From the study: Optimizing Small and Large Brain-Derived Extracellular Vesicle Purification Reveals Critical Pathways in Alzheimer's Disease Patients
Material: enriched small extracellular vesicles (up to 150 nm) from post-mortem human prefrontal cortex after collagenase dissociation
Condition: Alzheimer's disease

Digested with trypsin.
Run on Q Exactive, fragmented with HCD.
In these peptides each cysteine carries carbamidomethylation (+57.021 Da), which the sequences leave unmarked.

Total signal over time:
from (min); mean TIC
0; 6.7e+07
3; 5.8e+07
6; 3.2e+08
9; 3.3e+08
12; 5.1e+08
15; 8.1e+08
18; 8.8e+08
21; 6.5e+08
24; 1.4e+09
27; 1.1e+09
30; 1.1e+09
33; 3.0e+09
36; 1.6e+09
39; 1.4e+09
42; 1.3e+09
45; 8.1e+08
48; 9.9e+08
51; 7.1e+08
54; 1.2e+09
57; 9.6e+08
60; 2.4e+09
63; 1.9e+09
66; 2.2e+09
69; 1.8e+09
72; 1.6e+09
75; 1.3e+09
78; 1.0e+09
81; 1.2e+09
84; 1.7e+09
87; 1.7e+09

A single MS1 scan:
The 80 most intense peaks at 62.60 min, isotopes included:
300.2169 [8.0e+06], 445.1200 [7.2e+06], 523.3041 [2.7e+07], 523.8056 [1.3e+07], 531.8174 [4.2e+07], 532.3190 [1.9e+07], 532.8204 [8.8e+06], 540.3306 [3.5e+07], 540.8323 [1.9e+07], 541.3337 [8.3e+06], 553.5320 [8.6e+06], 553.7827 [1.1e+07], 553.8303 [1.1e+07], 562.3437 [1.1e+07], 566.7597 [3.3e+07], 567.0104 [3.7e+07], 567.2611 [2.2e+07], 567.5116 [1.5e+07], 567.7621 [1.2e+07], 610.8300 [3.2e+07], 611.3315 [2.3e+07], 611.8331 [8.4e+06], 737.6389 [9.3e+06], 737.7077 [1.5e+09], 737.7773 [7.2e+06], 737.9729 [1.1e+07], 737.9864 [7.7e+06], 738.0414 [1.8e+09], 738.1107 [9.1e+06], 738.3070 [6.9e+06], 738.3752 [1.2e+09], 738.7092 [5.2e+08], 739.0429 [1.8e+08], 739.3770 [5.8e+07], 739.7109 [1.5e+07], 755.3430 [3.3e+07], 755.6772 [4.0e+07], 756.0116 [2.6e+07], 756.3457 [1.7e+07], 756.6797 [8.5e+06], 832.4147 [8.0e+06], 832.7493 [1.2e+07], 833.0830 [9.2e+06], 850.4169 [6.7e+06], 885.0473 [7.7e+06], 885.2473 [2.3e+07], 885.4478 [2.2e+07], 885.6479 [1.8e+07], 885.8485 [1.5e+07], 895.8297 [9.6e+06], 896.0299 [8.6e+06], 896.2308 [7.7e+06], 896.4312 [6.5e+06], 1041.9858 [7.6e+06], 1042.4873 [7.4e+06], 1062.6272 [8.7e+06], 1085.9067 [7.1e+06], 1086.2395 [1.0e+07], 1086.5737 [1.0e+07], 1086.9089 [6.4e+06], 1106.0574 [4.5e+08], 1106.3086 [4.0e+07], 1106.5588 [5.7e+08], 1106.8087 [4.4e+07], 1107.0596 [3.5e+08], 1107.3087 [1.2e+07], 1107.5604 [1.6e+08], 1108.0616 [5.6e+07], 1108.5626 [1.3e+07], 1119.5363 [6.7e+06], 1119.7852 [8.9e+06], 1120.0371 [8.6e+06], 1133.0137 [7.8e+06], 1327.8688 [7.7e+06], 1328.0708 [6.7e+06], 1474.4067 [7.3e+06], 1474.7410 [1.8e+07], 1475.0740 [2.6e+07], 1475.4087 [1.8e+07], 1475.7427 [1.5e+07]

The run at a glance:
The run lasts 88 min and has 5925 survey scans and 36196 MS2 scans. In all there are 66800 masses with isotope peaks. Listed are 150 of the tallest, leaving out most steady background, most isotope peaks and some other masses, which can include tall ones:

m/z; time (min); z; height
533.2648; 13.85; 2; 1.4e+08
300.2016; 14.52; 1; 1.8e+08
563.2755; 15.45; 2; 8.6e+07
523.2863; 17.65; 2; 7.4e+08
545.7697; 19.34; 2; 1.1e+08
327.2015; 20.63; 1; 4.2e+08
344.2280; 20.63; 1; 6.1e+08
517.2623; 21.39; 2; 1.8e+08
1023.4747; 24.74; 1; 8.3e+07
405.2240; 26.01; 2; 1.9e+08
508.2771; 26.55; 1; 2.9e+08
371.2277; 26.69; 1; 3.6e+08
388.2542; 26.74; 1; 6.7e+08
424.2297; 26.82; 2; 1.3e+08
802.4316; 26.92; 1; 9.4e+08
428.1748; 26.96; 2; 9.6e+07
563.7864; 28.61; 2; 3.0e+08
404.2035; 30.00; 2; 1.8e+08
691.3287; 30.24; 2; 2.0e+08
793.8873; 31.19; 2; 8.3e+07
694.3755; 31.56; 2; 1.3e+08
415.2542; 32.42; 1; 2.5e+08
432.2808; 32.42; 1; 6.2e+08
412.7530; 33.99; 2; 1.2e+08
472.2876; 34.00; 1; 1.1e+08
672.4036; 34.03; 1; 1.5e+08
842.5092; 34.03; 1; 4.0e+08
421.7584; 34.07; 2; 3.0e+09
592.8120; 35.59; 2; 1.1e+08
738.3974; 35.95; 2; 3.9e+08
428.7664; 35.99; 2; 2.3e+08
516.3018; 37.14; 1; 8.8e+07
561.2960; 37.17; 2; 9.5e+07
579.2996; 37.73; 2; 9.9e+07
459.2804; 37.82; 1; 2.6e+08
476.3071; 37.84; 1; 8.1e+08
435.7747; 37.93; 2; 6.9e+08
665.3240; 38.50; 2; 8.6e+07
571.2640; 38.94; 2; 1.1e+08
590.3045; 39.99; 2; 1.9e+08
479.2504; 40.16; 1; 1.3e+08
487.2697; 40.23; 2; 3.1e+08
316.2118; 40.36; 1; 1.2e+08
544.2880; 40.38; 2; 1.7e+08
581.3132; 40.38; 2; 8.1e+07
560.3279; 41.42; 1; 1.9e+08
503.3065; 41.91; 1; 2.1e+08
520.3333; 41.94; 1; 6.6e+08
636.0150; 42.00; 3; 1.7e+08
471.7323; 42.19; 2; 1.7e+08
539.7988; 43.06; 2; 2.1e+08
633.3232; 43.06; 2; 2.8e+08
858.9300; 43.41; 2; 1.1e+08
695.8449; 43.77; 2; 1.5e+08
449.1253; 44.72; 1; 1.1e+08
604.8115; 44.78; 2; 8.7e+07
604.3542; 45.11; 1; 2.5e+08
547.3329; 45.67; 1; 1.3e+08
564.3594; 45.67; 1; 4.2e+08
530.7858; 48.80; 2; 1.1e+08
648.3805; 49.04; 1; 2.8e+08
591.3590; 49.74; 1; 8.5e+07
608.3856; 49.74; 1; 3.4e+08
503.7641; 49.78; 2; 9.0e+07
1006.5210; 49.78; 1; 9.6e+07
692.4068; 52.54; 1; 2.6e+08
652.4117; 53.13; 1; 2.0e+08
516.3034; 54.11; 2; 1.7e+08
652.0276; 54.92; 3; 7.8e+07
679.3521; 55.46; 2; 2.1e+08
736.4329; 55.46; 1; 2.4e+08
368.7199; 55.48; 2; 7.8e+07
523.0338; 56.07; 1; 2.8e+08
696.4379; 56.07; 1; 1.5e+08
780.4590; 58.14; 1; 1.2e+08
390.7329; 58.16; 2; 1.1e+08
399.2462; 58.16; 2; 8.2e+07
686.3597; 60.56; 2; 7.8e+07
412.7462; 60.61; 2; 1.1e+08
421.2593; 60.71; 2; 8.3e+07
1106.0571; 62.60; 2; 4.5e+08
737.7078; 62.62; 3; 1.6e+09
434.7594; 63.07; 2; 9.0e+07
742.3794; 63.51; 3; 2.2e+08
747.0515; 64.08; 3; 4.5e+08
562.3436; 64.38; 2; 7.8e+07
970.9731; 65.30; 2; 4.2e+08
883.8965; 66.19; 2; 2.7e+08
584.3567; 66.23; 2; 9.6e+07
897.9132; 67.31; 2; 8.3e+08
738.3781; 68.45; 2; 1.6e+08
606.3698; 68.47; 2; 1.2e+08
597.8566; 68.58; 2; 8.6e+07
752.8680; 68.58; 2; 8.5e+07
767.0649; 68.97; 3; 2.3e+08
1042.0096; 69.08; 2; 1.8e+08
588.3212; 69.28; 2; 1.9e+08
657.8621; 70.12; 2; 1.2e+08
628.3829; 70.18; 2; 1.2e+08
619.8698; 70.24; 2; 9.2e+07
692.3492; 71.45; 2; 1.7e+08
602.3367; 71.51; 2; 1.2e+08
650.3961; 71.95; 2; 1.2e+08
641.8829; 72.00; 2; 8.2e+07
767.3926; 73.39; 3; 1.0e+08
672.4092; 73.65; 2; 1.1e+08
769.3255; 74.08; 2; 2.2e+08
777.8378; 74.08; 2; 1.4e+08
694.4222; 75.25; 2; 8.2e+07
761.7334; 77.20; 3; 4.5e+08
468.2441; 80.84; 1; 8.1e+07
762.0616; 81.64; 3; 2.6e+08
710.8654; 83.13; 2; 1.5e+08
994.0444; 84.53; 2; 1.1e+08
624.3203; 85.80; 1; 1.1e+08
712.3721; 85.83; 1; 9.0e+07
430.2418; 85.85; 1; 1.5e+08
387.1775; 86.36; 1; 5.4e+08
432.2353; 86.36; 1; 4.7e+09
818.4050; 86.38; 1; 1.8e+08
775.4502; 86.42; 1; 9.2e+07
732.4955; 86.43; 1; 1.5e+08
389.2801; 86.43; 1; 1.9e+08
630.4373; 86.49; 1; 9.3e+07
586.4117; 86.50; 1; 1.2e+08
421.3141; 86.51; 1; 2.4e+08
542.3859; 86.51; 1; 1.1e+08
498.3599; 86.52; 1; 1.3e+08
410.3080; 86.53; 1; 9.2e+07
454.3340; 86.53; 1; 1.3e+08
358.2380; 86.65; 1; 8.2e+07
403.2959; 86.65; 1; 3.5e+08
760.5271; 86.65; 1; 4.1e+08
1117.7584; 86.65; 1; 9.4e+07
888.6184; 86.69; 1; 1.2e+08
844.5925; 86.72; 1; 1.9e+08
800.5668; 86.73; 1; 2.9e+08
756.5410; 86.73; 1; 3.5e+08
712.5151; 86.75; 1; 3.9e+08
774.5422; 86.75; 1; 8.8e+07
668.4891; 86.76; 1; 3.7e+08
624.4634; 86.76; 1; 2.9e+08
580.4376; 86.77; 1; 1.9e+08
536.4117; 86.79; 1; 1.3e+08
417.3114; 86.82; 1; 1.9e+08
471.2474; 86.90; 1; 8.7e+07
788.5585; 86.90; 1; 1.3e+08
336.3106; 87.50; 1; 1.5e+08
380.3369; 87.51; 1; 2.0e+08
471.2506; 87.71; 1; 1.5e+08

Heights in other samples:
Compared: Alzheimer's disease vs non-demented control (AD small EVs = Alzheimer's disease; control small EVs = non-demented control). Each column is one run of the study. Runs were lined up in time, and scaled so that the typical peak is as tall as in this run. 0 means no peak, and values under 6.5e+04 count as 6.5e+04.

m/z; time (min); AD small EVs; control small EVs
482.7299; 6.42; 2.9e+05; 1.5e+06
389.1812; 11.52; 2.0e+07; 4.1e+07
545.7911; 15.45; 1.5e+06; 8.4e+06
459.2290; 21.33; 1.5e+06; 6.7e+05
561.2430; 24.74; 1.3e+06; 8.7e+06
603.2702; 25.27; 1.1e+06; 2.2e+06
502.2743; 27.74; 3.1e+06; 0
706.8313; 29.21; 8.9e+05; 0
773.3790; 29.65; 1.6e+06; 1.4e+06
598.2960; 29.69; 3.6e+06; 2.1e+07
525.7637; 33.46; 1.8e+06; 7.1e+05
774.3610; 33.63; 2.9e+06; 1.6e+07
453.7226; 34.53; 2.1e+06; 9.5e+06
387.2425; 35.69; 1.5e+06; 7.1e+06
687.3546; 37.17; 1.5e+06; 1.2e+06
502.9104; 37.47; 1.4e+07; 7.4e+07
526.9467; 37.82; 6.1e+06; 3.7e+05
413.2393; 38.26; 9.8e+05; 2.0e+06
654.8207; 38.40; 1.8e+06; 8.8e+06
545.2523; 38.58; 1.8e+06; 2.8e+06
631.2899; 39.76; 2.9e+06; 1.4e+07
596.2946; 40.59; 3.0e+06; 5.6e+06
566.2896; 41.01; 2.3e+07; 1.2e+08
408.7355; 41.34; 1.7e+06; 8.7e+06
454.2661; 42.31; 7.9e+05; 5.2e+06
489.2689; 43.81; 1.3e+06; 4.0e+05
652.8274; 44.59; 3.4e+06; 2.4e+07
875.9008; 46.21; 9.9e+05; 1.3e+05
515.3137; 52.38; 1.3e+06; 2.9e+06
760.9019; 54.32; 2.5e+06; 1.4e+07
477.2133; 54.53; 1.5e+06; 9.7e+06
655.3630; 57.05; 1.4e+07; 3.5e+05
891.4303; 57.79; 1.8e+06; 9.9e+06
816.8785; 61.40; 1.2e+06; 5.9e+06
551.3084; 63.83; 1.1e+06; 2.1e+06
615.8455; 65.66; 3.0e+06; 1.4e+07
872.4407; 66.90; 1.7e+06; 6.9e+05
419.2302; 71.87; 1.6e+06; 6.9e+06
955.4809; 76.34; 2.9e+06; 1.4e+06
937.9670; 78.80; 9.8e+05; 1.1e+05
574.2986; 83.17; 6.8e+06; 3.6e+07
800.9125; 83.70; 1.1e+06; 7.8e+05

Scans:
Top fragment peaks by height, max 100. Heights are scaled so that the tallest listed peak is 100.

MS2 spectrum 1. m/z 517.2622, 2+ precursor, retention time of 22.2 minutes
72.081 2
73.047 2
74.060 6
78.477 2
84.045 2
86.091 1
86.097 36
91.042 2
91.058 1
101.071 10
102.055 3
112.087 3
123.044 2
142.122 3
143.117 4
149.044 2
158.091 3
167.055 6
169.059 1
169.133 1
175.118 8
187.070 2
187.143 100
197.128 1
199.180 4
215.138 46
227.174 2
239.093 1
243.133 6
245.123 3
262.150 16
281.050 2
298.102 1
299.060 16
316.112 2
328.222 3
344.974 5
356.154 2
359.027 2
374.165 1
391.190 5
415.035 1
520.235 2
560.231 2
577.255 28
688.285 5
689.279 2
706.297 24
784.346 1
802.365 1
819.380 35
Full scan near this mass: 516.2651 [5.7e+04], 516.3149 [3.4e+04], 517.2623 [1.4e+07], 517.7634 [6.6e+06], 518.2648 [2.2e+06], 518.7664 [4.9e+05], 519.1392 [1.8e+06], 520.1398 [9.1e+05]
Potential peptides:
#1 TLLEGEESR, 0.99
Protein: Keratin, type II cytoskeletal 1 (KRT1, P04264) (or a close relative), a common contaminant
Fragment matches: 175.118: y1; 262.150: y2; 391.190: y3; 520.235: y4; 577.255: y5; 706.297: y6; 819.380: y7; 215.138: b2; 328.222: b3; 158.091: y1-17; 245.123: y2-17; 374.165: y3-17; 560.231: y5-17; 688.285: y6-18; 197.128: b2-18; 74.060: a1; 187.143: a2; 169.059: int EG-18; 187.070: int EG; 199.180: int LL-28; 227.174: int LL; 243.133: int LE; 298.102: int EGE-18; 316.112: int EGE; 84.045: immonium E-18; 86.097: immonium L/I; 102.055: immonium E; 112.087: immonium R-17

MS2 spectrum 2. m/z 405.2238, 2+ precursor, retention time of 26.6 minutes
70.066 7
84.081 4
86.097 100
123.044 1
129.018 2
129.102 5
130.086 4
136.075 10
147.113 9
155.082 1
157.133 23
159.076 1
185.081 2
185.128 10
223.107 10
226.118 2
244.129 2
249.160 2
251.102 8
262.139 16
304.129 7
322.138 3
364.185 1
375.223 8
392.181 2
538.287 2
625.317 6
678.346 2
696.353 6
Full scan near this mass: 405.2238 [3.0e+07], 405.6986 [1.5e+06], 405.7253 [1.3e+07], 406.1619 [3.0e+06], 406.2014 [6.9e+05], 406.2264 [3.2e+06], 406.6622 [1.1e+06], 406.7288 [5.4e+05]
Potential peptides:
#1 LASYLDK, 0.99
Protein: Keratin, type I cytoskeletal 10 (KRT10, P13645) (or a close relative), a common contaminant
Fragment matches: 147.113: y1; 262.139: y2; 375.223: y3; 538.287: y4; 625.317: y5; 696.353: y6; 185.128: b2; 129.102: y1-18; 130.086: y1-17; 244.129: y2-18; 678.346: y6-18; 157.133: a2; 159.076: int AS; 223.107: int SY-28; 251.102: int SY; 304.129: int ASY-18; 322.138: int ASY; 364.185: int SYL; 392.181: int YLD; 84.081: immonium K-17; 86.097: immonium L/I; 136.075: immonium Y

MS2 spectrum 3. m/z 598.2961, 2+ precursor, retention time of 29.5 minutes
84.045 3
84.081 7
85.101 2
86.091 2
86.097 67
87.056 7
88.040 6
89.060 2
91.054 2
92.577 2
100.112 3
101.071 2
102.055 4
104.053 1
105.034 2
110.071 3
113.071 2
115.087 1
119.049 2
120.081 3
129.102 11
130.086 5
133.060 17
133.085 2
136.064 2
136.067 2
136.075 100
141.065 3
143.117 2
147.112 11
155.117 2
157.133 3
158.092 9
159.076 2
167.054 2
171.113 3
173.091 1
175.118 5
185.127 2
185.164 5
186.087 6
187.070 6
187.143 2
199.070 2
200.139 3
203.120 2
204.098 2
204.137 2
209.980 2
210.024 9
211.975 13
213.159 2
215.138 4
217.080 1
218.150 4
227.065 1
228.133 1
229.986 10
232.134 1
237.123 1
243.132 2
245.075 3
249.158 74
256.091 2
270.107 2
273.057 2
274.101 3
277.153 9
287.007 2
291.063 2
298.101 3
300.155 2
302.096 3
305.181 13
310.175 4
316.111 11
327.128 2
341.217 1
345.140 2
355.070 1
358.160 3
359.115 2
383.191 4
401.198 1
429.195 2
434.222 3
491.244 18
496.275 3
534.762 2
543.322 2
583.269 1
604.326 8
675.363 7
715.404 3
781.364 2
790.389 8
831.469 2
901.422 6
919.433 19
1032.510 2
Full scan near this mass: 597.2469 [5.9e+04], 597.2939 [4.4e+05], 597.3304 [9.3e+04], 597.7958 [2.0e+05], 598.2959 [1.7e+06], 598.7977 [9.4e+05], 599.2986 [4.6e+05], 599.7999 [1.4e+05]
Potential peptides:
#1 YIEDAIGESAK, 0.99
Protein: Vesicular glutamate transporter 1 (SLC17A7, Q9P2U7)
Fragment matches: 147.112: y1; 218.150: y2; 305.181: y3; 434.222: y4; 491.244: y5; 604.326: y6; 675.363: y7; 790.389: y8; 919.433: y9; 1032.510: y10; 277.153: b2; 129.102: y1-18; 130.086: y1-17; 200.139: y2-18; 237.123: y5-18^2+; 901.422: y9-18; 249.158: a2; 141.065: int SA-18; 143.117: int IG-28; 157.133: int AI-28; 159.076: int SA; 171.113: int IG; 185.127: int AI; 187.070: int DA; 199.070: int ES-18; 215.138: int IE-28; 217.080: int ES; 227.065: int ED-18; 243.132: int IE; 245.075: int ED; 256.091: int GES-18; 274.101: int GES; 298.101: int EDA-18; 300.155: int DAI; 316.111: int EDA; 345.140: int GESA; 358.160: int IED; 429.195: int IEDA; 84.045: immonium E-18; 84.081: immonium K-17; 86.097: immonium L/I; 88.040: immonium D; 102.055: immonium E; 136.075: immonium Y

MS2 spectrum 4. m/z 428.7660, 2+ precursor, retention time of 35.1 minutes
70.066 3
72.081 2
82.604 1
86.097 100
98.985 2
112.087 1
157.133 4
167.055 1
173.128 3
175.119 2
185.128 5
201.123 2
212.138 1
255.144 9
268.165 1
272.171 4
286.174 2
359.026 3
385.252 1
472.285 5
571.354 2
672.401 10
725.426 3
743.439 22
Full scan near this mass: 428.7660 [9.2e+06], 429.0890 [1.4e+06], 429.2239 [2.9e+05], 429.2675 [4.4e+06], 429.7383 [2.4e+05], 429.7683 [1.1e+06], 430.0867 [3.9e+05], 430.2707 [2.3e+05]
Potential peptides:
#1 VTIASLPR, 0.99
Protein: Inositol 1,4,5-triphosphate receptor associated 2 (IRAG2, Q12912)
Fragment matches: 175.119: y1; 272.171: y2; 201.123: b2; 255.144: y2-17; 173.128: a2; 157.133: int IA-28; 185.128: int IA; 268.165: int TIA-18; 286.174: int TIA; 70.066: immonium P; 72.081: immonium V; 86.097: immonium L/I; 112.087: immonium R-17

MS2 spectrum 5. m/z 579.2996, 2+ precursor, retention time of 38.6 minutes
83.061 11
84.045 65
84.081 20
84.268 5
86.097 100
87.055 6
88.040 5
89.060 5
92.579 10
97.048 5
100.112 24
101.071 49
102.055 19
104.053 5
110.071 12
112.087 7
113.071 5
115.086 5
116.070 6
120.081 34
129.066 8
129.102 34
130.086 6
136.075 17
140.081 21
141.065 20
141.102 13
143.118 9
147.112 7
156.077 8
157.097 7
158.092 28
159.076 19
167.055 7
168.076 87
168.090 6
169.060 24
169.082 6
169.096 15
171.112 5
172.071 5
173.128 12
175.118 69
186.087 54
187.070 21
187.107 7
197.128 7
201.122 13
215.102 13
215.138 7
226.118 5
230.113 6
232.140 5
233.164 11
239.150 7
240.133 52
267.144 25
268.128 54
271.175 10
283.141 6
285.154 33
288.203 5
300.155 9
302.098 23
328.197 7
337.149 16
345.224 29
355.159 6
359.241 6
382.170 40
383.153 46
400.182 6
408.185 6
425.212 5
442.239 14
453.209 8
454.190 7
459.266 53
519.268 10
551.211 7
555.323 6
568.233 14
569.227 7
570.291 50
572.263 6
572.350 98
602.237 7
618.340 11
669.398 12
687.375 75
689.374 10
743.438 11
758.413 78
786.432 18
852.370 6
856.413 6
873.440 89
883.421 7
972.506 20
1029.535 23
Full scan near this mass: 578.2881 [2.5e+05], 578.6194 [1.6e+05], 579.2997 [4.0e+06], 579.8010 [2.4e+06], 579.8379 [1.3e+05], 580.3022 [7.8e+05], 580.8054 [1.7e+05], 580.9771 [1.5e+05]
Potential peptides:
#1 QGVDADINGLR, 0.99
Protein: Keratin, type I cytoskeletal 9 (KRT9, P35527) (or a close relative), a common contaminant
Fragment matches: 175.118: y1; 288.203: y2; 345.224: y3; 459.266: y4; 572.350: y5; 687.375: y6; 758.413: y7; 873.440: y8; 972.506: y9; 1029.535: y10; 186.087: b2; 285.154: b3; 400.182: b4; 271.175: y2-17; 328.197: y3-17; 442.239: y4-17; 555.323: y5-17; 856.413: y8-17; 168.076: b2-18; 169.060: b2-17; 267.144: b3-18; 268.128: b3-17; 382.170: b4-18; 383.153: b4-17; 453.209: b5-18; 454.190: b5-17; 568.233: b6-18; 101.071: a1; 158.092: a2; 570.291: p-18^2+; 129.102: int GV-28; 143.118: int GL-28; 157.097: int GV; 159.076: int DA-28; 171.112: int GL; 172.071: int NG; 187.070: int DA; 187.107: int VD-28; 215.102: int VD; 300.155: int ADI; 302.098: int DAD; 84.045: immonium Q-17; 86.097: immonium L/I; 87.055: immonium N; 88.040: immonium D; 112.087: immonium R-17; 169.082: b2-18 iso1

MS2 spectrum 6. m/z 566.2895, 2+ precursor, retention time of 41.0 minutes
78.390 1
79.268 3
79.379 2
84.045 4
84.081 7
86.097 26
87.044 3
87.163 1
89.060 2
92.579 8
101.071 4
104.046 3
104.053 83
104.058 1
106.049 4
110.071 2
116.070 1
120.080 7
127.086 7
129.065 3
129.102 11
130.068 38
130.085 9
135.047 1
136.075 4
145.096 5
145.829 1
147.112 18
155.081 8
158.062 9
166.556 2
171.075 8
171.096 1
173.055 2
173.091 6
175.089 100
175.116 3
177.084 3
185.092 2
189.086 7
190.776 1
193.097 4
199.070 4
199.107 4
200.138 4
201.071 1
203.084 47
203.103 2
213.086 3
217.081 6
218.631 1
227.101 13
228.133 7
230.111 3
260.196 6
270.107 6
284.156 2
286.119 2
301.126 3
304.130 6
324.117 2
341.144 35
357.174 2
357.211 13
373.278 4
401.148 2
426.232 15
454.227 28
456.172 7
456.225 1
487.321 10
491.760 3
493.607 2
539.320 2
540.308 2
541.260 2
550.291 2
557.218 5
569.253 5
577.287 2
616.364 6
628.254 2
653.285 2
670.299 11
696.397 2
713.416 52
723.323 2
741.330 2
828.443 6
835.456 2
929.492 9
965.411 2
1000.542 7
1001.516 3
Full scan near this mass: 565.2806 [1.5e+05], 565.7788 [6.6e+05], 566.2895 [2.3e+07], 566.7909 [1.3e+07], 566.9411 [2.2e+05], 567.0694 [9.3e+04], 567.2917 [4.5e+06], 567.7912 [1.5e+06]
Potential peptides:
#1 MATDPENIIK, 0.99
Protein: Synaptophysin (SYP, P08247)
Fragment matches: 147.112: y1; 260.196: y2; 373.278: y3; 487.321: y4; 616.364: y5; 713.416: y6; 357.211: y6^2+; 828.443: y7; 929.492: y8; 203.084: b2; 304.130: b3; 129.102: y1-18; 130.085: y1-17; 696.397: y6-17; 491.760: y9-18^2+; 286.119: b3-18; 401.148: b4-18; 175.089: a2; 145.096: int AT-28; 155.081: int AT-18; 173.091: int AT; 185.092: int DP-28; 189.086: int TD-28; 199.070: int TD-18; 199.107: int PE-28; 200.138: int NI-28; 213.086: int DP; 217.081: int TD; 227.101: int PE; 228.133: int NI; 341.144: int PEN; 357.174: int ENI; 454.227: int PENI; 456.172: int DPEN; 84.045: immonium E-18; 84.081: immonium K-17; 86.097: immonium L/I; 104.053: immonium M

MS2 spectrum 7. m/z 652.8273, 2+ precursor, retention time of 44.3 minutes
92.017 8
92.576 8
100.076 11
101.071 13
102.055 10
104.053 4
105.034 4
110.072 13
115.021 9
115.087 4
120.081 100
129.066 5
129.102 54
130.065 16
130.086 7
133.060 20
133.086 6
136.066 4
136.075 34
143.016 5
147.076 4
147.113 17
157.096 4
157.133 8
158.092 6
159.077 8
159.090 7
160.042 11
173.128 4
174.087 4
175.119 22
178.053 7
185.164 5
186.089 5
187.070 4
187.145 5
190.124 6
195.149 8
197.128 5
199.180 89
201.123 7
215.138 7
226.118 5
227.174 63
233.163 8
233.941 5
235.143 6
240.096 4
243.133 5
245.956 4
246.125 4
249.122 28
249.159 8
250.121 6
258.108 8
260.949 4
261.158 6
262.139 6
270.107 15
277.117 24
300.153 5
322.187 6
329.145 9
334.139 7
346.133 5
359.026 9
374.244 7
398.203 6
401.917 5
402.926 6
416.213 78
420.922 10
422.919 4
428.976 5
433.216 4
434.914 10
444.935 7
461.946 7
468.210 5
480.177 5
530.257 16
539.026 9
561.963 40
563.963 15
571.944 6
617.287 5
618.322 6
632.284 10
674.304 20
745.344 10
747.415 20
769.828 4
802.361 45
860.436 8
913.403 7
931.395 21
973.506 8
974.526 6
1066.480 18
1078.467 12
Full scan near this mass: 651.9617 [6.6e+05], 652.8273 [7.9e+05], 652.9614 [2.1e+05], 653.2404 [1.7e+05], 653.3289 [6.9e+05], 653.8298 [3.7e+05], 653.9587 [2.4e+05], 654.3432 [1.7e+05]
Potential peptides:
#1 LLFEGAGSNPGDK, 0.99
Protein: V-type proton ATPase subunit d 1 (ATP6V0D1, P61421)
Fragment matches: 147.113: y1; 262.139: y2; 416.213: y4; 530.257: y5; 617.287: y6; 674.304: y7; 745.344: y8; 802.361: y9; 931.395: y10; 1078.467: y11; 227.174: b2; 374.244: b3; 129.102: y1-18; 130.086: y1-17; 398.203: y4-18; 329.145: y7-17^2+; 913.403: y10-18; 199.180: a2; 101.071: int GA-28; 129.066: int GA; 159.077: int EG-28; 187.070: int EG; 233.163: int LF-28; 240.096: int EGA-18; 249.122: int FE-28; 258.108: int EGA; 261.158: int LF; 270.107: int PGD; 277.117: int FE; 334.139: int FEG; 102.055: immonium E; 120.081: immonium F

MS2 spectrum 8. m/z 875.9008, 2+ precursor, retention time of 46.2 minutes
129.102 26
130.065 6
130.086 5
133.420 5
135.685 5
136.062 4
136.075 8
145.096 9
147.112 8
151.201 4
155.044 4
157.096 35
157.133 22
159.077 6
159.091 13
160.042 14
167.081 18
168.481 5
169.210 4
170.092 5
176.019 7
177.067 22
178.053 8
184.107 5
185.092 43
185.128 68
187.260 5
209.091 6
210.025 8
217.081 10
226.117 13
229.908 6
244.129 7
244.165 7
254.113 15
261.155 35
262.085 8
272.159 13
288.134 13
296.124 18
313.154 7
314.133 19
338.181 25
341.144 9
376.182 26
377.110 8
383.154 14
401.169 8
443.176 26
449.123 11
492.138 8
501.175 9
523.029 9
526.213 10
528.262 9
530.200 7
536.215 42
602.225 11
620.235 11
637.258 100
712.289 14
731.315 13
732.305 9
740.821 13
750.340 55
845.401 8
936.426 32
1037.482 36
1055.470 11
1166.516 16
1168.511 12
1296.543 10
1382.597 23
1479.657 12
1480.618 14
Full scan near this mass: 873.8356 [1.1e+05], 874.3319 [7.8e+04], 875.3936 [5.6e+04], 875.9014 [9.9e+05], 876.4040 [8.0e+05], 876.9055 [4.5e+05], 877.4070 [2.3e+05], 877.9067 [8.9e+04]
Potential peptides:
#1 LASPSEETWITCDNK, 0.99
Protein: Scavenger receptor cysteine-rich type 1 protein M130 (CD163, Q86VB7)
Fragment matches: 147.112: y1; 261.155: y2; 376.182: y3; 536.215: y4; 637.258: y5; 750.340: y6; 936.426: y7; 1037.482: y8; 1166.516: y9; 1382.597: y11; 1479.657: y12; 185.128: b2; 272.159: b3; 129.102: y1-18; 130.086: y1-17; 244.129: y2-17; 620.235: y5-17; 731.315: y12-18^2+; 157.133: a2; 244.165: a3; 157.096: int SP-28; 159.077: int AS; 167.081: int SP-18; 185.092: int SP; 217.081: int SE; 262.085: int TC; 288.134: int TW; 296.124: int PSE-18; 314.133: int PSE; 377.110: int TCD; 443.176: int PSEE; 159.091: immonium W

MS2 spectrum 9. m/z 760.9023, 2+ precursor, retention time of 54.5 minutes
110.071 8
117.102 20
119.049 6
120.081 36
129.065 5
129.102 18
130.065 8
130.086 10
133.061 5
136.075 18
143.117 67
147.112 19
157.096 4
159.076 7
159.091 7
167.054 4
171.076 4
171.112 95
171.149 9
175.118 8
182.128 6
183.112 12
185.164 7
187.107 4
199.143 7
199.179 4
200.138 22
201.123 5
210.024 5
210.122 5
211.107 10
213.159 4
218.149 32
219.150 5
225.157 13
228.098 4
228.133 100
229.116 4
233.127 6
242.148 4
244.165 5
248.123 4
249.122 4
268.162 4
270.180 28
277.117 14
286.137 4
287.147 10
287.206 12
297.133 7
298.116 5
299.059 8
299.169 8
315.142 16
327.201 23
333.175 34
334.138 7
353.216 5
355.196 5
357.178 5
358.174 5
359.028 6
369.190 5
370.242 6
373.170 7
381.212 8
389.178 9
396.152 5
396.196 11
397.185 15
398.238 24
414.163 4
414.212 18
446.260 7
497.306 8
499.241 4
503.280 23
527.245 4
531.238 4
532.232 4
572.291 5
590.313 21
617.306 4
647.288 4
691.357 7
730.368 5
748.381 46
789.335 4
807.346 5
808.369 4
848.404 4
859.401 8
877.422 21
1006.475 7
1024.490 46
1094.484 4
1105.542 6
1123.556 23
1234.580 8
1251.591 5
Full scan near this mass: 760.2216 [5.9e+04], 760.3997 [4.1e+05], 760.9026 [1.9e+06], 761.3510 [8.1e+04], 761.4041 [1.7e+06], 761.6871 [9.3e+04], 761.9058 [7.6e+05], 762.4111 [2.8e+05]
Potential peptides:
#1 AVVQVFEGTSGIDAK, 0.99
Protein: V-type proton ATPase subunit B, brain isoform (ATP6V1B2, P21281)
Fragment matches: 147.112: y1; 218.149: y2; 333.175: y3; 446.260: y4; 503.280: y5; 590.313: y6; 691.357: y7; 748.381: y8; 877.422: y9; 1024.490: y10; 1123.556: y11; 171.112: b2; 270.180: b3; 398.238: b4; 497.306: b5; 129.102: y1-18; 130.086: y1-17; 200.138: y2-18; 201.123: y2-17; 730.368: y8-18; 1006.475: y10-18; 1105.542: y11-18; 1234.580: y12-17; 617.306: y12-18^2+; 381.212: b4-17; 143.117: a2; 370.242: a4; 159.076: int GT; 171.149: int VV-28; 199.143: int VV; 228.133: int VQ; 229.116: int ID; 249.122: int FE-28; 277.117: int FE; 286.137: int GID; 327.201: int VVQ; 334.138: int FEG; 357.178: int GIDA; 373.170: int SGID; 120.081: immonium F

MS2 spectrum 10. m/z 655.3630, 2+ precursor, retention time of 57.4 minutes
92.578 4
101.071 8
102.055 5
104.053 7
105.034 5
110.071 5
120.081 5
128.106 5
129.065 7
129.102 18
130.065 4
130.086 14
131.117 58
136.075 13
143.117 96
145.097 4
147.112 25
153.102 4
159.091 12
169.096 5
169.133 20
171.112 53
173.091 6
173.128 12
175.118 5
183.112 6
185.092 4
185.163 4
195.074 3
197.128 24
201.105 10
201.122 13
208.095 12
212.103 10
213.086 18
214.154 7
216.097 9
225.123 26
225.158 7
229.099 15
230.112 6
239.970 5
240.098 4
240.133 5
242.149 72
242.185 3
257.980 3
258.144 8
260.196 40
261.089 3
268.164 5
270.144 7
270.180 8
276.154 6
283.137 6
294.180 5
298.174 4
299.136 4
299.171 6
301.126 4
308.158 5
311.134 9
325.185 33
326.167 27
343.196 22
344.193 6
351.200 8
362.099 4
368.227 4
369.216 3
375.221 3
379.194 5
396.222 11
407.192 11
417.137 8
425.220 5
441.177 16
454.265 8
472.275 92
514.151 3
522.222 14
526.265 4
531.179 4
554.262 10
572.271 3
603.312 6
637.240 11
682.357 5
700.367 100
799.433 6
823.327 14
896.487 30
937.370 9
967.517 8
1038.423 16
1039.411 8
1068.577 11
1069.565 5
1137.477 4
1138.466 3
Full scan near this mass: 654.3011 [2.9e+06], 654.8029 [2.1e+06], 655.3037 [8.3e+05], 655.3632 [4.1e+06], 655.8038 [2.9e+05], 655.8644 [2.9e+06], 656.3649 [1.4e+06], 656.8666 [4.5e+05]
Potential peptides:
#1 LQTAPVPMPDLK, 0.99
Protein: Microtubule-associated protein tau (MAPT, P10636)
Fragment matches: 147.112: y1; 260.196: y2; 375.221: y3; 472.275: y4; 603.312: y5; 700.367: y6; 799.433: y7; 896.487: y8; 967.517: y9; 1068.577: y10; 242.149: b2; 343.196: b3; 129.102: y1-18; 130.086: y1-17; 242.185: y2-18; 454.265: y4-18; 682.357: y6-18; 225.123: b2-17; 325.185: b3-18; 326.167: b3-17; 396.222: b4-18; 214.154: a2; 145.097: int TA-28; 169.096: int AP; 169.133: int PV-28; 173.091: int TA; 185.092: int PD-28; 197.128: int PV; 201.105: int PM-28; 212.103: int QT-18; 213.086: int PD; 229.099: int PM; 230.112: int QT; 268.164: int APV; 270.144: int TAP; 294.180: int PVP; 425.220: int PVPM; 441.177: int PMPD; 554.262: int PMPDL; 101.071: immonium Q; 104.053: immonium M

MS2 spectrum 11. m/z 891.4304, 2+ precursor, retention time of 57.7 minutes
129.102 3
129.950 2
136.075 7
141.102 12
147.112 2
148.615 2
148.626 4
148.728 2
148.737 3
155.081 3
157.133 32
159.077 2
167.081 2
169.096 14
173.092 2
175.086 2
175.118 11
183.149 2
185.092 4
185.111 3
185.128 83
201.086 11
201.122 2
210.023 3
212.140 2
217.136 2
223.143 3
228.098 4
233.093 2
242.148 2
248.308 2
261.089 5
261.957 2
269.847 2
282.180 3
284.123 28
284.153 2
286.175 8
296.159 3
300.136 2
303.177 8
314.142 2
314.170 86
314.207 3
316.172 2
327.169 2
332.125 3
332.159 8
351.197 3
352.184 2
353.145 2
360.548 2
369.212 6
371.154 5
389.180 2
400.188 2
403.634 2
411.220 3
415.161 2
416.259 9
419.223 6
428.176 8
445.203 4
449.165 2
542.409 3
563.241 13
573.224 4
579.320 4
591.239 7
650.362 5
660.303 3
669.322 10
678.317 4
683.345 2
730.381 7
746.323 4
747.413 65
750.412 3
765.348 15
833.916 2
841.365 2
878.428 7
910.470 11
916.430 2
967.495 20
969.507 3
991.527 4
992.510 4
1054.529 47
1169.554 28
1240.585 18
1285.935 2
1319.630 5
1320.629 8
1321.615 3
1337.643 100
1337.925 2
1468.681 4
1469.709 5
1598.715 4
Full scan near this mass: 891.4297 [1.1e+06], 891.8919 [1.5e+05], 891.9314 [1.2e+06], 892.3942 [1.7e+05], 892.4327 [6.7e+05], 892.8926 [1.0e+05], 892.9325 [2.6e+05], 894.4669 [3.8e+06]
Potential peptides:
#1 LAEMPADSGYPAYLGAR, 0.99
Protein: V-type proton ATPase catalytic subunit A (ATP6V1A, P38606)
Fragment matches: 175.118: y1; 303.177: y3; 416.259: y4; 579.320: y5; 650.362: y6; 747.413: y7; 910.470: y8; 967.495: y9; 1054.529: y10; 1169.554: y11; 1240.585: y12; 1337.643: y13; 669.322: y13^2+; 1468.681: y14; 185.128: b2; 314.170: b3; 445.203: b4; 730.381: y7-17; 1319.630: y13-18; 1320.629: y13-17; 296.159: b3-18; 157.133: a2; 286.175: a3; 141.102: int PA-28; 169.096: int PA; 173.092: int AE-28; 201.086: int AE; 233.093: int EM-28; 242.148: int LGA; 261.089: int EM; 284.123: int PAD; 300.136: int MPA; 332.125: int AEM; 332.159: int YPA; 371.154: int PADS; 389.180: int GYPA; 415.161: int MPAD; 428.176: int PADSG; 591.239: int PADSGY; 136.075: immonium Y

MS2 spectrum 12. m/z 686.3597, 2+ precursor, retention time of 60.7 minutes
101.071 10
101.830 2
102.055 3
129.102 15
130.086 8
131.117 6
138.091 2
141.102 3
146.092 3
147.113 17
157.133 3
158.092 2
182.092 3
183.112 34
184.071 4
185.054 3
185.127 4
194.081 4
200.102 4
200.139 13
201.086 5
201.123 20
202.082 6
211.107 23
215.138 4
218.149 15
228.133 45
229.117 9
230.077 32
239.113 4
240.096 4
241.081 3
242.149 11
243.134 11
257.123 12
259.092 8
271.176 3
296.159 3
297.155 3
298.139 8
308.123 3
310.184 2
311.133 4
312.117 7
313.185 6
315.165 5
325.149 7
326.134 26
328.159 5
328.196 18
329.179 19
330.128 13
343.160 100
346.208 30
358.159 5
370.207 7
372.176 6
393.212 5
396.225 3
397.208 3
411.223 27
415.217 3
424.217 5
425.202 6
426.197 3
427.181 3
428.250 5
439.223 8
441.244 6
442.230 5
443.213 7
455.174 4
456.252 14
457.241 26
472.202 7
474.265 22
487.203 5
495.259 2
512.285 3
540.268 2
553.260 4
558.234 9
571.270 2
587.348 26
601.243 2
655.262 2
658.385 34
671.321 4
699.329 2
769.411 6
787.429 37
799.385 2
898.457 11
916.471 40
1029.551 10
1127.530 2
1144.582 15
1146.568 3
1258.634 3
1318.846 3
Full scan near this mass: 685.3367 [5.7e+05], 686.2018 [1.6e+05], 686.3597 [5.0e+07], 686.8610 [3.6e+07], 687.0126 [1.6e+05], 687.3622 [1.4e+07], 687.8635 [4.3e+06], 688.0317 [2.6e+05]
Potential peptides:
#1 LNDLEEALQQAK, 0.99
Protein: Keratin, type II cytoskeletal 2 epidermal (KRT2, P35908) (or a close relative), a common contaminant
Fragment matches: 147.113: y1; 218.149: y2; 346.208: y3; 474.265: y4; 587.348: y5; 658.385: y6; 787.429: y7; 916.471: y8; 1029.551: y9; 1144.582: y10; 1258.634: y11; 228.133: b2; 343.160: b3; 898.457: b8; 129.102: y1-18; 130.086: y1-17; 201.123: y2-17; 328.196: y3-18; 329.179: y3-17; 456.252: y4-18; 457.241: y4-17; 769.411: y7-18; 211.107: b2-17; 325.149: b3-18; 326.134: b3-17; 200.139: a2; 315.165: a3; 157.133: int AL-28; 185.127: int AL; 200.102: int QA; 201.086: int EA; 202.082: int ND-28; 215.138: int LE-28; 229.117: int DL; 230.077: int ND; 241.081: int EE-18; 242.149: int LQ; 243.134: int LE; 257.123: int QQ; 259.092: int EE; 312.117: int EEA-18; 313.185: int ALQ; 328.159: int QQA; 330.128: int EEA; 358.159: int DLE; 370.207: int LQQ; 372.176: int LEE; 441.244: int ALQQ; 442.230: int EALQ; 443.213: int LEEA; 472.202: int NDLE; 487.203: int DLEE; 101.071: immonium Q; 102.055: immonium E

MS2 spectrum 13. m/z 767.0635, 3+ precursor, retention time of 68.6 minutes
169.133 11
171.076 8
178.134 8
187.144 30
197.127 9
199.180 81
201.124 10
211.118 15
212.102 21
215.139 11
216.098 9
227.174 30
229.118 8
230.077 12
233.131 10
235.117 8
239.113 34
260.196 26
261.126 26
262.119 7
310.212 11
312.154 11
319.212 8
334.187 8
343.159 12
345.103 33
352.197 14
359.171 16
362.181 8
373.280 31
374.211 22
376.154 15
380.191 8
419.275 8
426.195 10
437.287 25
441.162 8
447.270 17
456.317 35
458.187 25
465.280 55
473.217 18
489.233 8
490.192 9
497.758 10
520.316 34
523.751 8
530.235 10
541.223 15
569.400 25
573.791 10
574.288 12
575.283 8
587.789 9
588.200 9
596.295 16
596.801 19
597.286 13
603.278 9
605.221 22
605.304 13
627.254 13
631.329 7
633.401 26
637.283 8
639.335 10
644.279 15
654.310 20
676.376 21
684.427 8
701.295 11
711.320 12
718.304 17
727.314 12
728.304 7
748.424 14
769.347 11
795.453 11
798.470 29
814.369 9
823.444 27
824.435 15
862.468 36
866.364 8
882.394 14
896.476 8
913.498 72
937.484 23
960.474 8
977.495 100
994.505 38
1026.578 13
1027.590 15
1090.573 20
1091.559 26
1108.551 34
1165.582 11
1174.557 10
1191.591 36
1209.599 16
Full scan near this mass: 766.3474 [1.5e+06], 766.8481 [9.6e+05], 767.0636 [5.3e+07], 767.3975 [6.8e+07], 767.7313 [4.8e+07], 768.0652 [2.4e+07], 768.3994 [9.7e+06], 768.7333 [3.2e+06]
Potential peptides:
#1 IITHPNFNGNTLDNDIM[+15.9949]LIK, 0.99
Protein: Trypsin (P00761, Sus scrofa), a common contaminant
Fragment matches: 260.196: y2; 373.280: y3; 187.144: y3^2+; 520.316: y4; 633.401: y5; 748.424: y6; 862.468: y7; 977.495: y8; 1090.573: y9; 227.174: b2; 465.280: b4; 676.376: b6; 823.444: b7; 937.484: b8; 994.505: b9; 497.758: b9^2+; 1108.551: b10; 1209.599: b11; 605.304: b11^2+; 456.317: y4-64; 569.400: y5-64; 684.427: y6-64; 798.470: y7-64; 913.498: y8-64; 960.474: y8-17; 1026.578: y9-64; 310.212: b3-18; 447.270: b4-18; 1191.591: b11-18; 596.295: b11-18^2+; 199.180: a2; 437.287: a4; 795.453: a7; 197.127: int IT-18; 201.124: int LD-28; 211.118: int TH-28; 212.102: int PN; 215.139: int IT; 216.098: int NT; 229.118: int LD; 230.077: int DN; 233.131: int IM[+15.9949]-28; 235.117: int HP; 239.113: int TH; 261.126: int IM[+15.9949]; 262.119: int NF; 334.187: int ITH-18; 343.159: int LDN; 345.103: int DND; 352.197: int ITH; 359.171: int PNF; 374.211: int IM[+15.9949]L; 376.154: int DIM[+15.9949]; 458.187: int LDND; 490.192: int NDIM[+15.9949]; 530.235: int PNFNG; 644.279: int PNFNGN; 596.801: b11-18^2+ iso1; 1027.590: y9-64 iso1

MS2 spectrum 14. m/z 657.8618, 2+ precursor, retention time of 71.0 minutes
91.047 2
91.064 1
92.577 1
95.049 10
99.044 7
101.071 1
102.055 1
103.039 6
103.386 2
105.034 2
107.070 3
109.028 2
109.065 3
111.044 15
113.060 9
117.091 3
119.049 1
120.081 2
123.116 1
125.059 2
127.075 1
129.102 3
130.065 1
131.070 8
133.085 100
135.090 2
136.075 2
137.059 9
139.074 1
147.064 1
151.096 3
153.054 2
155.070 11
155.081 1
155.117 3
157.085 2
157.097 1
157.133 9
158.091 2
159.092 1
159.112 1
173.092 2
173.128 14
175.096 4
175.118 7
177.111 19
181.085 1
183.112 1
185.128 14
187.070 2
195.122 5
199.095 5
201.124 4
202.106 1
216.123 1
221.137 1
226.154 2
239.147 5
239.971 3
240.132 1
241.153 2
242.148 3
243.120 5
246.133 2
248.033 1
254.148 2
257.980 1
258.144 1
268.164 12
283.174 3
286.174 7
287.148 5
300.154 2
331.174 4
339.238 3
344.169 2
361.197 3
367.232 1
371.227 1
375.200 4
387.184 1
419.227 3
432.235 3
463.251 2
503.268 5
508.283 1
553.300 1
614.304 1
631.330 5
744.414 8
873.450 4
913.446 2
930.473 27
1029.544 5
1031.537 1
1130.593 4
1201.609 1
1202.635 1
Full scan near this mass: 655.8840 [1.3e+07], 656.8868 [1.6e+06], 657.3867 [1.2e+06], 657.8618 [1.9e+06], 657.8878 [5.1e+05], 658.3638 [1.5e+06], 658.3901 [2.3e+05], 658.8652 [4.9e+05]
Potential peptides:
#1 LATVGELQAAWR, 0.99
Protein: Versican core protein (VCAN, P13611)
Fragment matches: 175.118: y1; 361.197: y2; 432.235: y3; 503.268: y4; 631.330: y5; 744.414: y6; 873.450: y7; 930.473: y8; 1029.544: y9; 1130.593: y10; 1201.609: y11; 185.128: b2; 286.174: b3; 158.091: y1-17; 344.169: y2-17; 614.304: y5-17; 913.446: y8-17; 268.164: b3-18; 367.232: b4-18; 553.300: b6-18; 157.133: a2; 240.132: int TVG-18; 258.144: int TVG; 300.154: int GEL; 387.184: int TVGE; 101.071: immonium Q; 102.055: immonium E; 159.092: immonium W

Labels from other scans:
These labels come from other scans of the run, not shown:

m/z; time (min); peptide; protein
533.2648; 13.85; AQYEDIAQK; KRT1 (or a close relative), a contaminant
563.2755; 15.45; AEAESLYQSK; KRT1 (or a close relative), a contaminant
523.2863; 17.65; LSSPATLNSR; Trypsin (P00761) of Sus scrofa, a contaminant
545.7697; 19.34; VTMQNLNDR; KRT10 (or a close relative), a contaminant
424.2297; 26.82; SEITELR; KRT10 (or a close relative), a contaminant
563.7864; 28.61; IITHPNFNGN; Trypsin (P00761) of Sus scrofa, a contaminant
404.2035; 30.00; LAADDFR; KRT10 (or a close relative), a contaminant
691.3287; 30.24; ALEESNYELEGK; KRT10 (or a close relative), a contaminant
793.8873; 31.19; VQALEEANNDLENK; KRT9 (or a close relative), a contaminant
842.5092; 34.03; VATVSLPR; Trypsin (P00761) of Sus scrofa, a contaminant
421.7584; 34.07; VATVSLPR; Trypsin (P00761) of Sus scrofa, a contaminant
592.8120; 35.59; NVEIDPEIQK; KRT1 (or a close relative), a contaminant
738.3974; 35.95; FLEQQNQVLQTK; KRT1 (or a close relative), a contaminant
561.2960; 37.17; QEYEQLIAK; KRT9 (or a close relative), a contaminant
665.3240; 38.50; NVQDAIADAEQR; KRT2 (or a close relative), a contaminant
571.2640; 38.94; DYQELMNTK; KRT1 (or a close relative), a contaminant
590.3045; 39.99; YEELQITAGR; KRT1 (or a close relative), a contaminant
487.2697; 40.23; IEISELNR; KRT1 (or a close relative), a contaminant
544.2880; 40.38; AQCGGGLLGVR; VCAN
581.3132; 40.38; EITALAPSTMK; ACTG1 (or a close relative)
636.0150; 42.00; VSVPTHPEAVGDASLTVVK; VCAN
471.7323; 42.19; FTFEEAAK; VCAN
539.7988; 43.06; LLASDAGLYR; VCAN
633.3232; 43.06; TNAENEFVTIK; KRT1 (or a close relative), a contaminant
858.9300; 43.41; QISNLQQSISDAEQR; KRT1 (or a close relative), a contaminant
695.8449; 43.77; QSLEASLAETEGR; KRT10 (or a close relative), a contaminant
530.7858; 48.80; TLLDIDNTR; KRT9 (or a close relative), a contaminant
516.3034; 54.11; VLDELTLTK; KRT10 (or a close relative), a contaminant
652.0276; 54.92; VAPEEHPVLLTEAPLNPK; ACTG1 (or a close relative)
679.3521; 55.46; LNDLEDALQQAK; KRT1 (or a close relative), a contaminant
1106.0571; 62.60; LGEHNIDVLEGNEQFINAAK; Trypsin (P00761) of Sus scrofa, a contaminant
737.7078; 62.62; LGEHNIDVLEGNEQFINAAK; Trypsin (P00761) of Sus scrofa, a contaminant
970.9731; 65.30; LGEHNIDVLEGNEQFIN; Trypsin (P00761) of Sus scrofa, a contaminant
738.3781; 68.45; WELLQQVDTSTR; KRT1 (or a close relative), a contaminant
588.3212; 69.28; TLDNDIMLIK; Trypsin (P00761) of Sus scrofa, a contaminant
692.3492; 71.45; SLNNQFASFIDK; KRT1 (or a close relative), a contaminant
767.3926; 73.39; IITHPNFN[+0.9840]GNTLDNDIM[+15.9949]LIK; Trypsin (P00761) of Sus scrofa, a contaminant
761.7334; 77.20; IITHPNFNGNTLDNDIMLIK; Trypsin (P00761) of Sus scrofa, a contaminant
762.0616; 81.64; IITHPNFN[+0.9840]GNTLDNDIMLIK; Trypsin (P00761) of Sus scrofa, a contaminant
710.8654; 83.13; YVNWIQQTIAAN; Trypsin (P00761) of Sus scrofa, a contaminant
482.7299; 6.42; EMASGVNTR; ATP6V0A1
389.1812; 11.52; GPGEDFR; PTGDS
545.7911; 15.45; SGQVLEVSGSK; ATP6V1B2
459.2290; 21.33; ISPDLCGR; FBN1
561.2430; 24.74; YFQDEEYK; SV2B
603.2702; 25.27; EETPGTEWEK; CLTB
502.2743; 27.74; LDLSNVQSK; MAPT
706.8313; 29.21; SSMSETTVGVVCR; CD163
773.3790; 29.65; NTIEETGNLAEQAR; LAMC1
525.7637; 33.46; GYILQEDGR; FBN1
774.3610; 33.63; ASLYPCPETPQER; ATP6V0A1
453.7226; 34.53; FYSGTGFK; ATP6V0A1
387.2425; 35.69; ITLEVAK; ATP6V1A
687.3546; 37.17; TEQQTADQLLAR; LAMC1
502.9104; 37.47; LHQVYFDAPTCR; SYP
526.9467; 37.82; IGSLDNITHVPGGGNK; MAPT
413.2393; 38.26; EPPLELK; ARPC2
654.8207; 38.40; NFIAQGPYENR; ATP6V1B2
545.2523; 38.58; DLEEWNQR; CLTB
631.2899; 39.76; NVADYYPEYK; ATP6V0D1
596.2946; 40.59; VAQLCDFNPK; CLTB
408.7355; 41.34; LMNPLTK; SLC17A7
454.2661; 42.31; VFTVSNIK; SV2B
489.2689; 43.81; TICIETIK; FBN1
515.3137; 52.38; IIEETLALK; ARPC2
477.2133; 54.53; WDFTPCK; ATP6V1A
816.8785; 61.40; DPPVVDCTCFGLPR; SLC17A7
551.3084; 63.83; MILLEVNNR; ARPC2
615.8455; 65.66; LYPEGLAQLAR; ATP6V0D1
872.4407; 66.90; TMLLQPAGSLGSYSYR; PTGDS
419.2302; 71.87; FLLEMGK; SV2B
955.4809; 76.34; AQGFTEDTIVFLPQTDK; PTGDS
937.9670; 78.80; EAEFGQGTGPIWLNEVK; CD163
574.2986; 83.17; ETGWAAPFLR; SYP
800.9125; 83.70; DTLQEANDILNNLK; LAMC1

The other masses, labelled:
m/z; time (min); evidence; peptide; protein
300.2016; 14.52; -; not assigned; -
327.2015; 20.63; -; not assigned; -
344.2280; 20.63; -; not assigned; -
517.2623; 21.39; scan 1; TLLEGEESR; KRT1 (or a close relative), a contaminant
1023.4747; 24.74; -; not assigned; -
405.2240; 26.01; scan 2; LASYLDK; KRT10 (or a close relative), a contaminant
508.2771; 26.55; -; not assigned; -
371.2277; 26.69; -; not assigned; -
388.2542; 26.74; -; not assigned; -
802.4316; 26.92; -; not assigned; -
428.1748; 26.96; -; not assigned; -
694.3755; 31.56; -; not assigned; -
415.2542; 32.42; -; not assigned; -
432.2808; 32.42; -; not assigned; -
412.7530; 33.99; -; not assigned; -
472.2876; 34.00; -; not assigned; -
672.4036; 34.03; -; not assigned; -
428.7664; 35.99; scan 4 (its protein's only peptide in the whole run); VTIASLPR; IRAG2 (rests on one peptide)
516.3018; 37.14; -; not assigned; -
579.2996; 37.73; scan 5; QGVDADINGLR; KRT9 (or a close relative), a contaminant
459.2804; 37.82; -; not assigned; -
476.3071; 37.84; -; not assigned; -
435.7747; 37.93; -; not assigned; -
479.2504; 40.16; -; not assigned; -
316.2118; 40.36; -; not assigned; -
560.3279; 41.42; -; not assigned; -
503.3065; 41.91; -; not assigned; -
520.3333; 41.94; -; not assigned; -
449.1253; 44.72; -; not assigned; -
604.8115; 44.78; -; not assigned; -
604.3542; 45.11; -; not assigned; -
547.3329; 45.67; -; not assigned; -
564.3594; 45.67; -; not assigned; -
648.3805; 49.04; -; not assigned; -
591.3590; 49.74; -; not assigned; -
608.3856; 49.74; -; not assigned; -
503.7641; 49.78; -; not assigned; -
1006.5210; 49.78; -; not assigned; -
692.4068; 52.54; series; probably an ethoxylated polymer, one of a series 44.026 Da apart in neutral mass; -
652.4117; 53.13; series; probably an ethoxylated polymer, one of a series 44.026 Da apart in neutral mass; -
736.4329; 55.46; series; probably an ethoxylated polymer, one of a series 44.026 Da apart in neutral mass; -
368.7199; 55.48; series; probably an ethoxylated polymer, one of a series 44.026 Da apart in neutral mass; -
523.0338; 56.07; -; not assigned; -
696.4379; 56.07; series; probably an ethoxylated polymer, one of a series 44.026 Da apart in neutral mass; -
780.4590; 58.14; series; probably an ethoxylated polymer, one of a series 44.026 Da apart in neutral mass; -
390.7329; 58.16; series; probably an ethoxylated polymer, one of a series 44.026 Da apart in neutral mass; -
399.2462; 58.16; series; probably an ethoxylated polymer, one of a series 44.026 Da apart in neutral mass; -
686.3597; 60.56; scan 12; LNDLEEALQQAK; KRT2 (or a close relative), a contaminant
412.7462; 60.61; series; probably an ethoxylated polymer, one of a series 44.026 Da apart in neutral mass; -
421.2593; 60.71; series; probably an ethoxylated polymer, one of a series 44.026 Da apart in neutral mass; -
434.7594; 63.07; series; probably an ethoxylated polymer, one of a series 44.026 Da apart in neutral mass; -
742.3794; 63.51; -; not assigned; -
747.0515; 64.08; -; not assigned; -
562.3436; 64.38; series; probably an ethoxylated polymer, one of a series 44.026 Da apart in neutral mass; -
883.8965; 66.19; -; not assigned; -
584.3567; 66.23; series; probably an ethoxylated polymer, one of a series 44.026 Da apart in neutral mass; -
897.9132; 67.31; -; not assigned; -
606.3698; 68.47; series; probably an ethoxylated polymer, one of a series 44.026 Da apart in neutral mass; -
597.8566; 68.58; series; probably an ethoxylated polymer, one of a series 44.026 Da apart in neutral mass; -
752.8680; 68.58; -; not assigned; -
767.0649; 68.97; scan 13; IITHPNFNGNTLDNDIM[+15.9949]LIK; Trypsin (P00761) of Sus scrofa, a contaminant
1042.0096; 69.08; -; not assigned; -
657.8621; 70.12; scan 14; LATVGELQAAWR; VCAN
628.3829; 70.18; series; probably an ethoxylated polymer, one of a series 44.026 Da apart in neutral mass; -
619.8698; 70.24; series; probably an ethoxylated polymer, one of a series 44.026 Da apart in neutral mass; -
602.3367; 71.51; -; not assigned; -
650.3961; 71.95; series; probably an ethoxylated polymer, one of a series 44.026 Da apart in neutral mass; -
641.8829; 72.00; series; probably an ethoxylated polymer, one of a series 44.026 Da apart in neutral mass; -
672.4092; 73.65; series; probably an ethoxylated polymer, one of a series 44.026 Da apart in neutral mass; -
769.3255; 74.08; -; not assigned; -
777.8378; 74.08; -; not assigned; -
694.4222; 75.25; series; probably an ethoxylated polymer, one of a series 44.026 Da apart in neutral mass; -
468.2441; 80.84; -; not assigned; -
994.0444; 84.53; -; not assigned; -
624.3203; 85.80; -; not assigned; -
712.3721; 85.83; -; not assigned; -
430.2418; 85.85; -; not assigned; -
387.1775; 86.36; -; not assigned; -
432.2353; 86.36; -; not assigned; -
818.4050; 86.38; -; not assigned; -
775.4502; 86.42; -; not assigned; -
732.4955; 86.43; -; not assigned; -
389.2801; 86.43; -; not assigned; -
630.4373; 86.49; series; probably an ethoxylated polymer, one of a series 44.026 Da apart in neutral mass; -
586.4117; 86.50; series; probably an ethoxylated polymer, one of a series 44.026 Da apart in neutral mass; -
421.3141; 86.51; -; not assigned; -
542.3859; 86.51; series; probably an ethoxylated polymer, one of a series 44.026 Da apart in neutral mass; -
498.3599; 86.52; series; probably an ethoxylated polymer, one of a series 44.026 Da apart in neutral mass; -
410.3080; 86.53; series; probably an ethoxylated polymer, one of a series 44.026 Da apart in neutral mass; -
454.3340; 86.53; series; probably an ethoxylated polymer, one of a series 44.026 Da apart in neutral mass; -
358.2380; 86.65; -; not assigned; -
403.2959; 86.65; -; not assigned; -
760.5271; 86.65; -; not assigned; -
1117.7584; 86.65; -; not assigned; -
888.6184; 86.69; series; probably an ethoxylated polymer, one of a series 44.026 Da apart in neutral mass; -
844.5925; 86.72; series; probably an ethoxylated polymer, one of a series 44.026 Da apart in neutral mass; -
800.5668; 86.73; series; probably an ethoxylated polymer, one of a series 44.026 Da apart in neutral mass; -
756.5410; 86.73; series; probably an ethoxylated polymer, one of a series 44.026 Da apart in neutral mass; -
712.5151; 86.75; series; probably an ethoxylated polymer, one of a series 44.026 Da apart in neutral mass; -
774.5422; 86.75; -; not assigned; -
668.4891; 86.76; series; probably an ethoxylated polymer, one of a series 44.026 Da apart in neutral mass; -
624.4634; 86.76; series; probably an ethoxylated polymer, one of a series 44.026 Da apart in neutral mass; -
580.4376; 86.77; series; probably an ethoxylated polymer, one of a series 44.026 Da apart in neutral mass; -
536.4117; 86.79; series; probably an ethoxylated polymer, one of a series 44.026 Da apart in neutral mass; -
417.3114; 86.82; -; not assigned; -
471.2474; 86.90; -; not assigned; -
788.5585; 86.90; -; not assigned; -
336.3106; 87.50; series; probably an ethoxylated polymer, one of a series 44.026 Da apart in neutral mass; -
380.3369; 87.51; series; probably an ethoxylated polymer, one of a series 44.026 Da apart in neutral mass; -
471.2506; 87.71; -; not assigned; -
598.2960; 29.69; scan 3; YIEDAIGESAK; SLC17A7
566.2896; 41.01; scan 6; MATDPENIIK; SYP
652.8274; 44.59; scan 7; LLFEGAGSNPGDK; ATP6V0D1
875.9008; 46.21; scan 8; LASPSEETWITCDNK; CD163
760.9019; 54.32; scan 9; AVVQVFEGTSGIDAK; ATP6V1B2
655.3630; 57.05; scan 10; LQTAPVPMPDLK; MAPT
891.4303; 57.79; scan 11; LAEMPADSGYPAYLGAR; ATP6V1A

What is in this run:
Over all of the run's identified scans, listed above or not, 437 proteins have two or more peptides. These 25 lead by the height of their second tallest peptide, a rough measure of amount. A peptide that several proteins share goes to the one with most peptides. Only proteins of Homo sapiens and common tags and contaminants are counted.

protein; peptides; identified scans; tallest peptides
Trypsin (P00761, Sus scrofa), a common contaminant; 39; 483; 3.0e+09 1.6e+09 7.4e+08
Keratin, type II cytoskeletal 1 (KRT1, P04264), a common contaminant; 61; 304; 3.9e+08 3.1e+08 2.8e+08
Keratin, type I cytoskeletal 10 (KRT10, P13645), a common contaminant; 51; 328; 2.0e+08 1.9e+08 1.8e+08
Versican core protein (VCAN, P13611); 32; 124; 2.1e+08 1.7e+08 1.7e+08
Keratin, type I cytoskeletal 9 (KRT9, P35527), a common contaminant; 46; 204; 1.1e+08 9.9e+07 9.5e+07
Actin, cytoplasmic 2 (ACTG1, P63261); 31; 143; 8.1e+07 7.8e+07 4.9e+07
Keratin, type II cytoskeletal 2 epidermal (KRT2, P35908), a common contaminant; 47; 139; 8.6e+07 7.8e+07 7.4e+07
Neurocan core protein (NCAN, O14594); 29; 109; 5.3e+07 5.0e+07 4.5e+07
Hyaluronan and proteoglycan link protein 2 (HAPLN2, Q9GZV7); 26; 133; 5.2e+07 4.6e+07 4.3e+07
Neuronal membrane glycoprotein M6-a (GPM6A, P51674); 10; 38; 5.5e+07 4.6e+07 4.5e+07
Hyaluronan and proteoglycan link protein 1 (HAPLN1, P10915); 25; 106; 5.1e+07 4.2e+07 4.0e+07
Annexin A5 (ANXA5, P08758); 19; 49; 4.1e+07 3.6e+07 2.8e+07
Albumin (ALB, P02769, Bos taurus), a common contaminant; 42; 130; 3.2e+07 2.8e+07 1.8e+07
Clathrin heavy chain 1 (CLTC, Q00610); 84; 220; 2.5e+07 2.5e+07 2.5e+07
Albumin (ALB, P02768); 34; 82; 2.7e+07 2.4e+07 2.2e+07
Keratin, type I cytoskeletal 16 (KRT16, P08779), a common contaminant; 29; 77; 4.2e+07 2.1e+07 2.1e+07
Keratin, type II cytoskeletal 5 (KRT5, P13647), a common contaminant; 28; 87; 3.3e+07 1.9e+07 1.5e+07
Sodium/potassium-transporting ATPase subunit alpha-2 (ATP1A2, P50993); 43; 149; 2.3e+07 1.8e+07 1.8e+07
Guanine nucleotide-binding protein G(o) subunit alpha (GNAO1, P09471); 17; 53; 3.9e+07 1.8e+07 1.7e+07
Hemoglobin subunit beta (HBB, P68871); 10; 37; 2.9e+07 1.5e+07 1.0e+07
Annexin A2 (ANXA2, P07355); 19; 56; 1.6e+07 1.4e+07 1.3e+07
Synaptophysin (SYP, P08247); 5; 16; 2.3e+07 1.4e+07 6.8e+06
Hemoglobin subunit alpha (HBA1, P69905); 7; 16; 1.6e+07 1.3e+07 4.8e+06
Myelin proteolipid protein (PLP1, P60201); 6; 25; 1.9e+07 1.2e+07 1.2e+07
Brevican core protein (BCAN, Q96GW7); 18; 54; 1.2e+07 1.1e+07 8.3e+06

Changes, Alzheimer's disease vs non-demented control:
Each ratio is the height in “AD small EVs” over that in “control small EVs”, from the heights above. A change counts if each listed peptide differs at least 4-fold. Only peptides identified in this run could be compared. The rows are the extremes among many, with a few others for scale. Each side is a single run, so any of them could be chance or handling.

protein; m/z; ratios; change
Microtubule-associated protein tau (MAPT, P10636); 655.3630, 526.9467, 502.2743; 40, 16, over 48; up in AD small EVs
Scavenger receptor cysteine-rich type 1 protein M130 (CD163, Q86VB7); 875.9008, 937.9670, 706.8313; 7.6, 8.9, over 14; up in AD small EVs
Fibrillin-1 (FBN1, P35555); 525.7637, 459.2290, 489.2689; 2.5, 2.2, 3.2; no clear difference
Prostaglandin-H2 D-isomerase (PTGDS, P41222); 389.1812, 955.4809, 872.4407; 0.49, 2.1, 2.5; no clear difference
Laminin subunit gamma-1 (LAMC1, P11047); 773.3790, 687.3546, 800.9125; 1.1, 1.2, 1.4; no clear difference
Clathrin light chain B (CLTB, P09497); 596.2946, 545.2523, 603.2702; 0.54, 0.64, 0.5; no clear difference
Actin-related protein 2/3 complex subunit 2 (ARPC2, O15144); 515.3137, 551.3084, 413.2393; 0.45, 0.52, 0.49; no clear difference
V-type proton ATPase subunit d 1 (ATP6V0D1, P61421); 652.8274, 615.8455, 631.2899; 0.14, 0.21, 0.21; down in AD small EVs
Vesicular glutamate transporter 1 (SLC17A7, Q9P2U7); 598.2960, 408.7355, 816.8785; 0.17, 0.2, 0.2; down in AD small EVs
V-type proton ATPase 116 kDa subunit a 1 (ATP6V0A1, Q93050); 774.3610, 453.7226, 482.7299; 0.18, 0.22, 0.19; down in AD small EVs
Synaptophysin (SYP, P08247); 566.2896, 502.9104, 574.2986; 0.19, 0.19, 0.19; down in AD small EVs
V-type proton ATPase catalytic subunit A (ATP6V1A, P38606); 891.4303, 387.2425, 477.2133; 0.18, 0.21, 0.15; down in AD small EVs
V-type proton ATPase subunit B, brain isoform (ATP6V1B2, P21281); 760.9019, 654.8207, 545.7911; 0.18, 0.2, 0.18; down in AD small EVs
Synaptic vesicle glycoprotein 2B (SV2B, Q7L1I2); 419.2302, 561.2430, 454.2661; 0.23, 0.15, 0.15; down in AD small EVs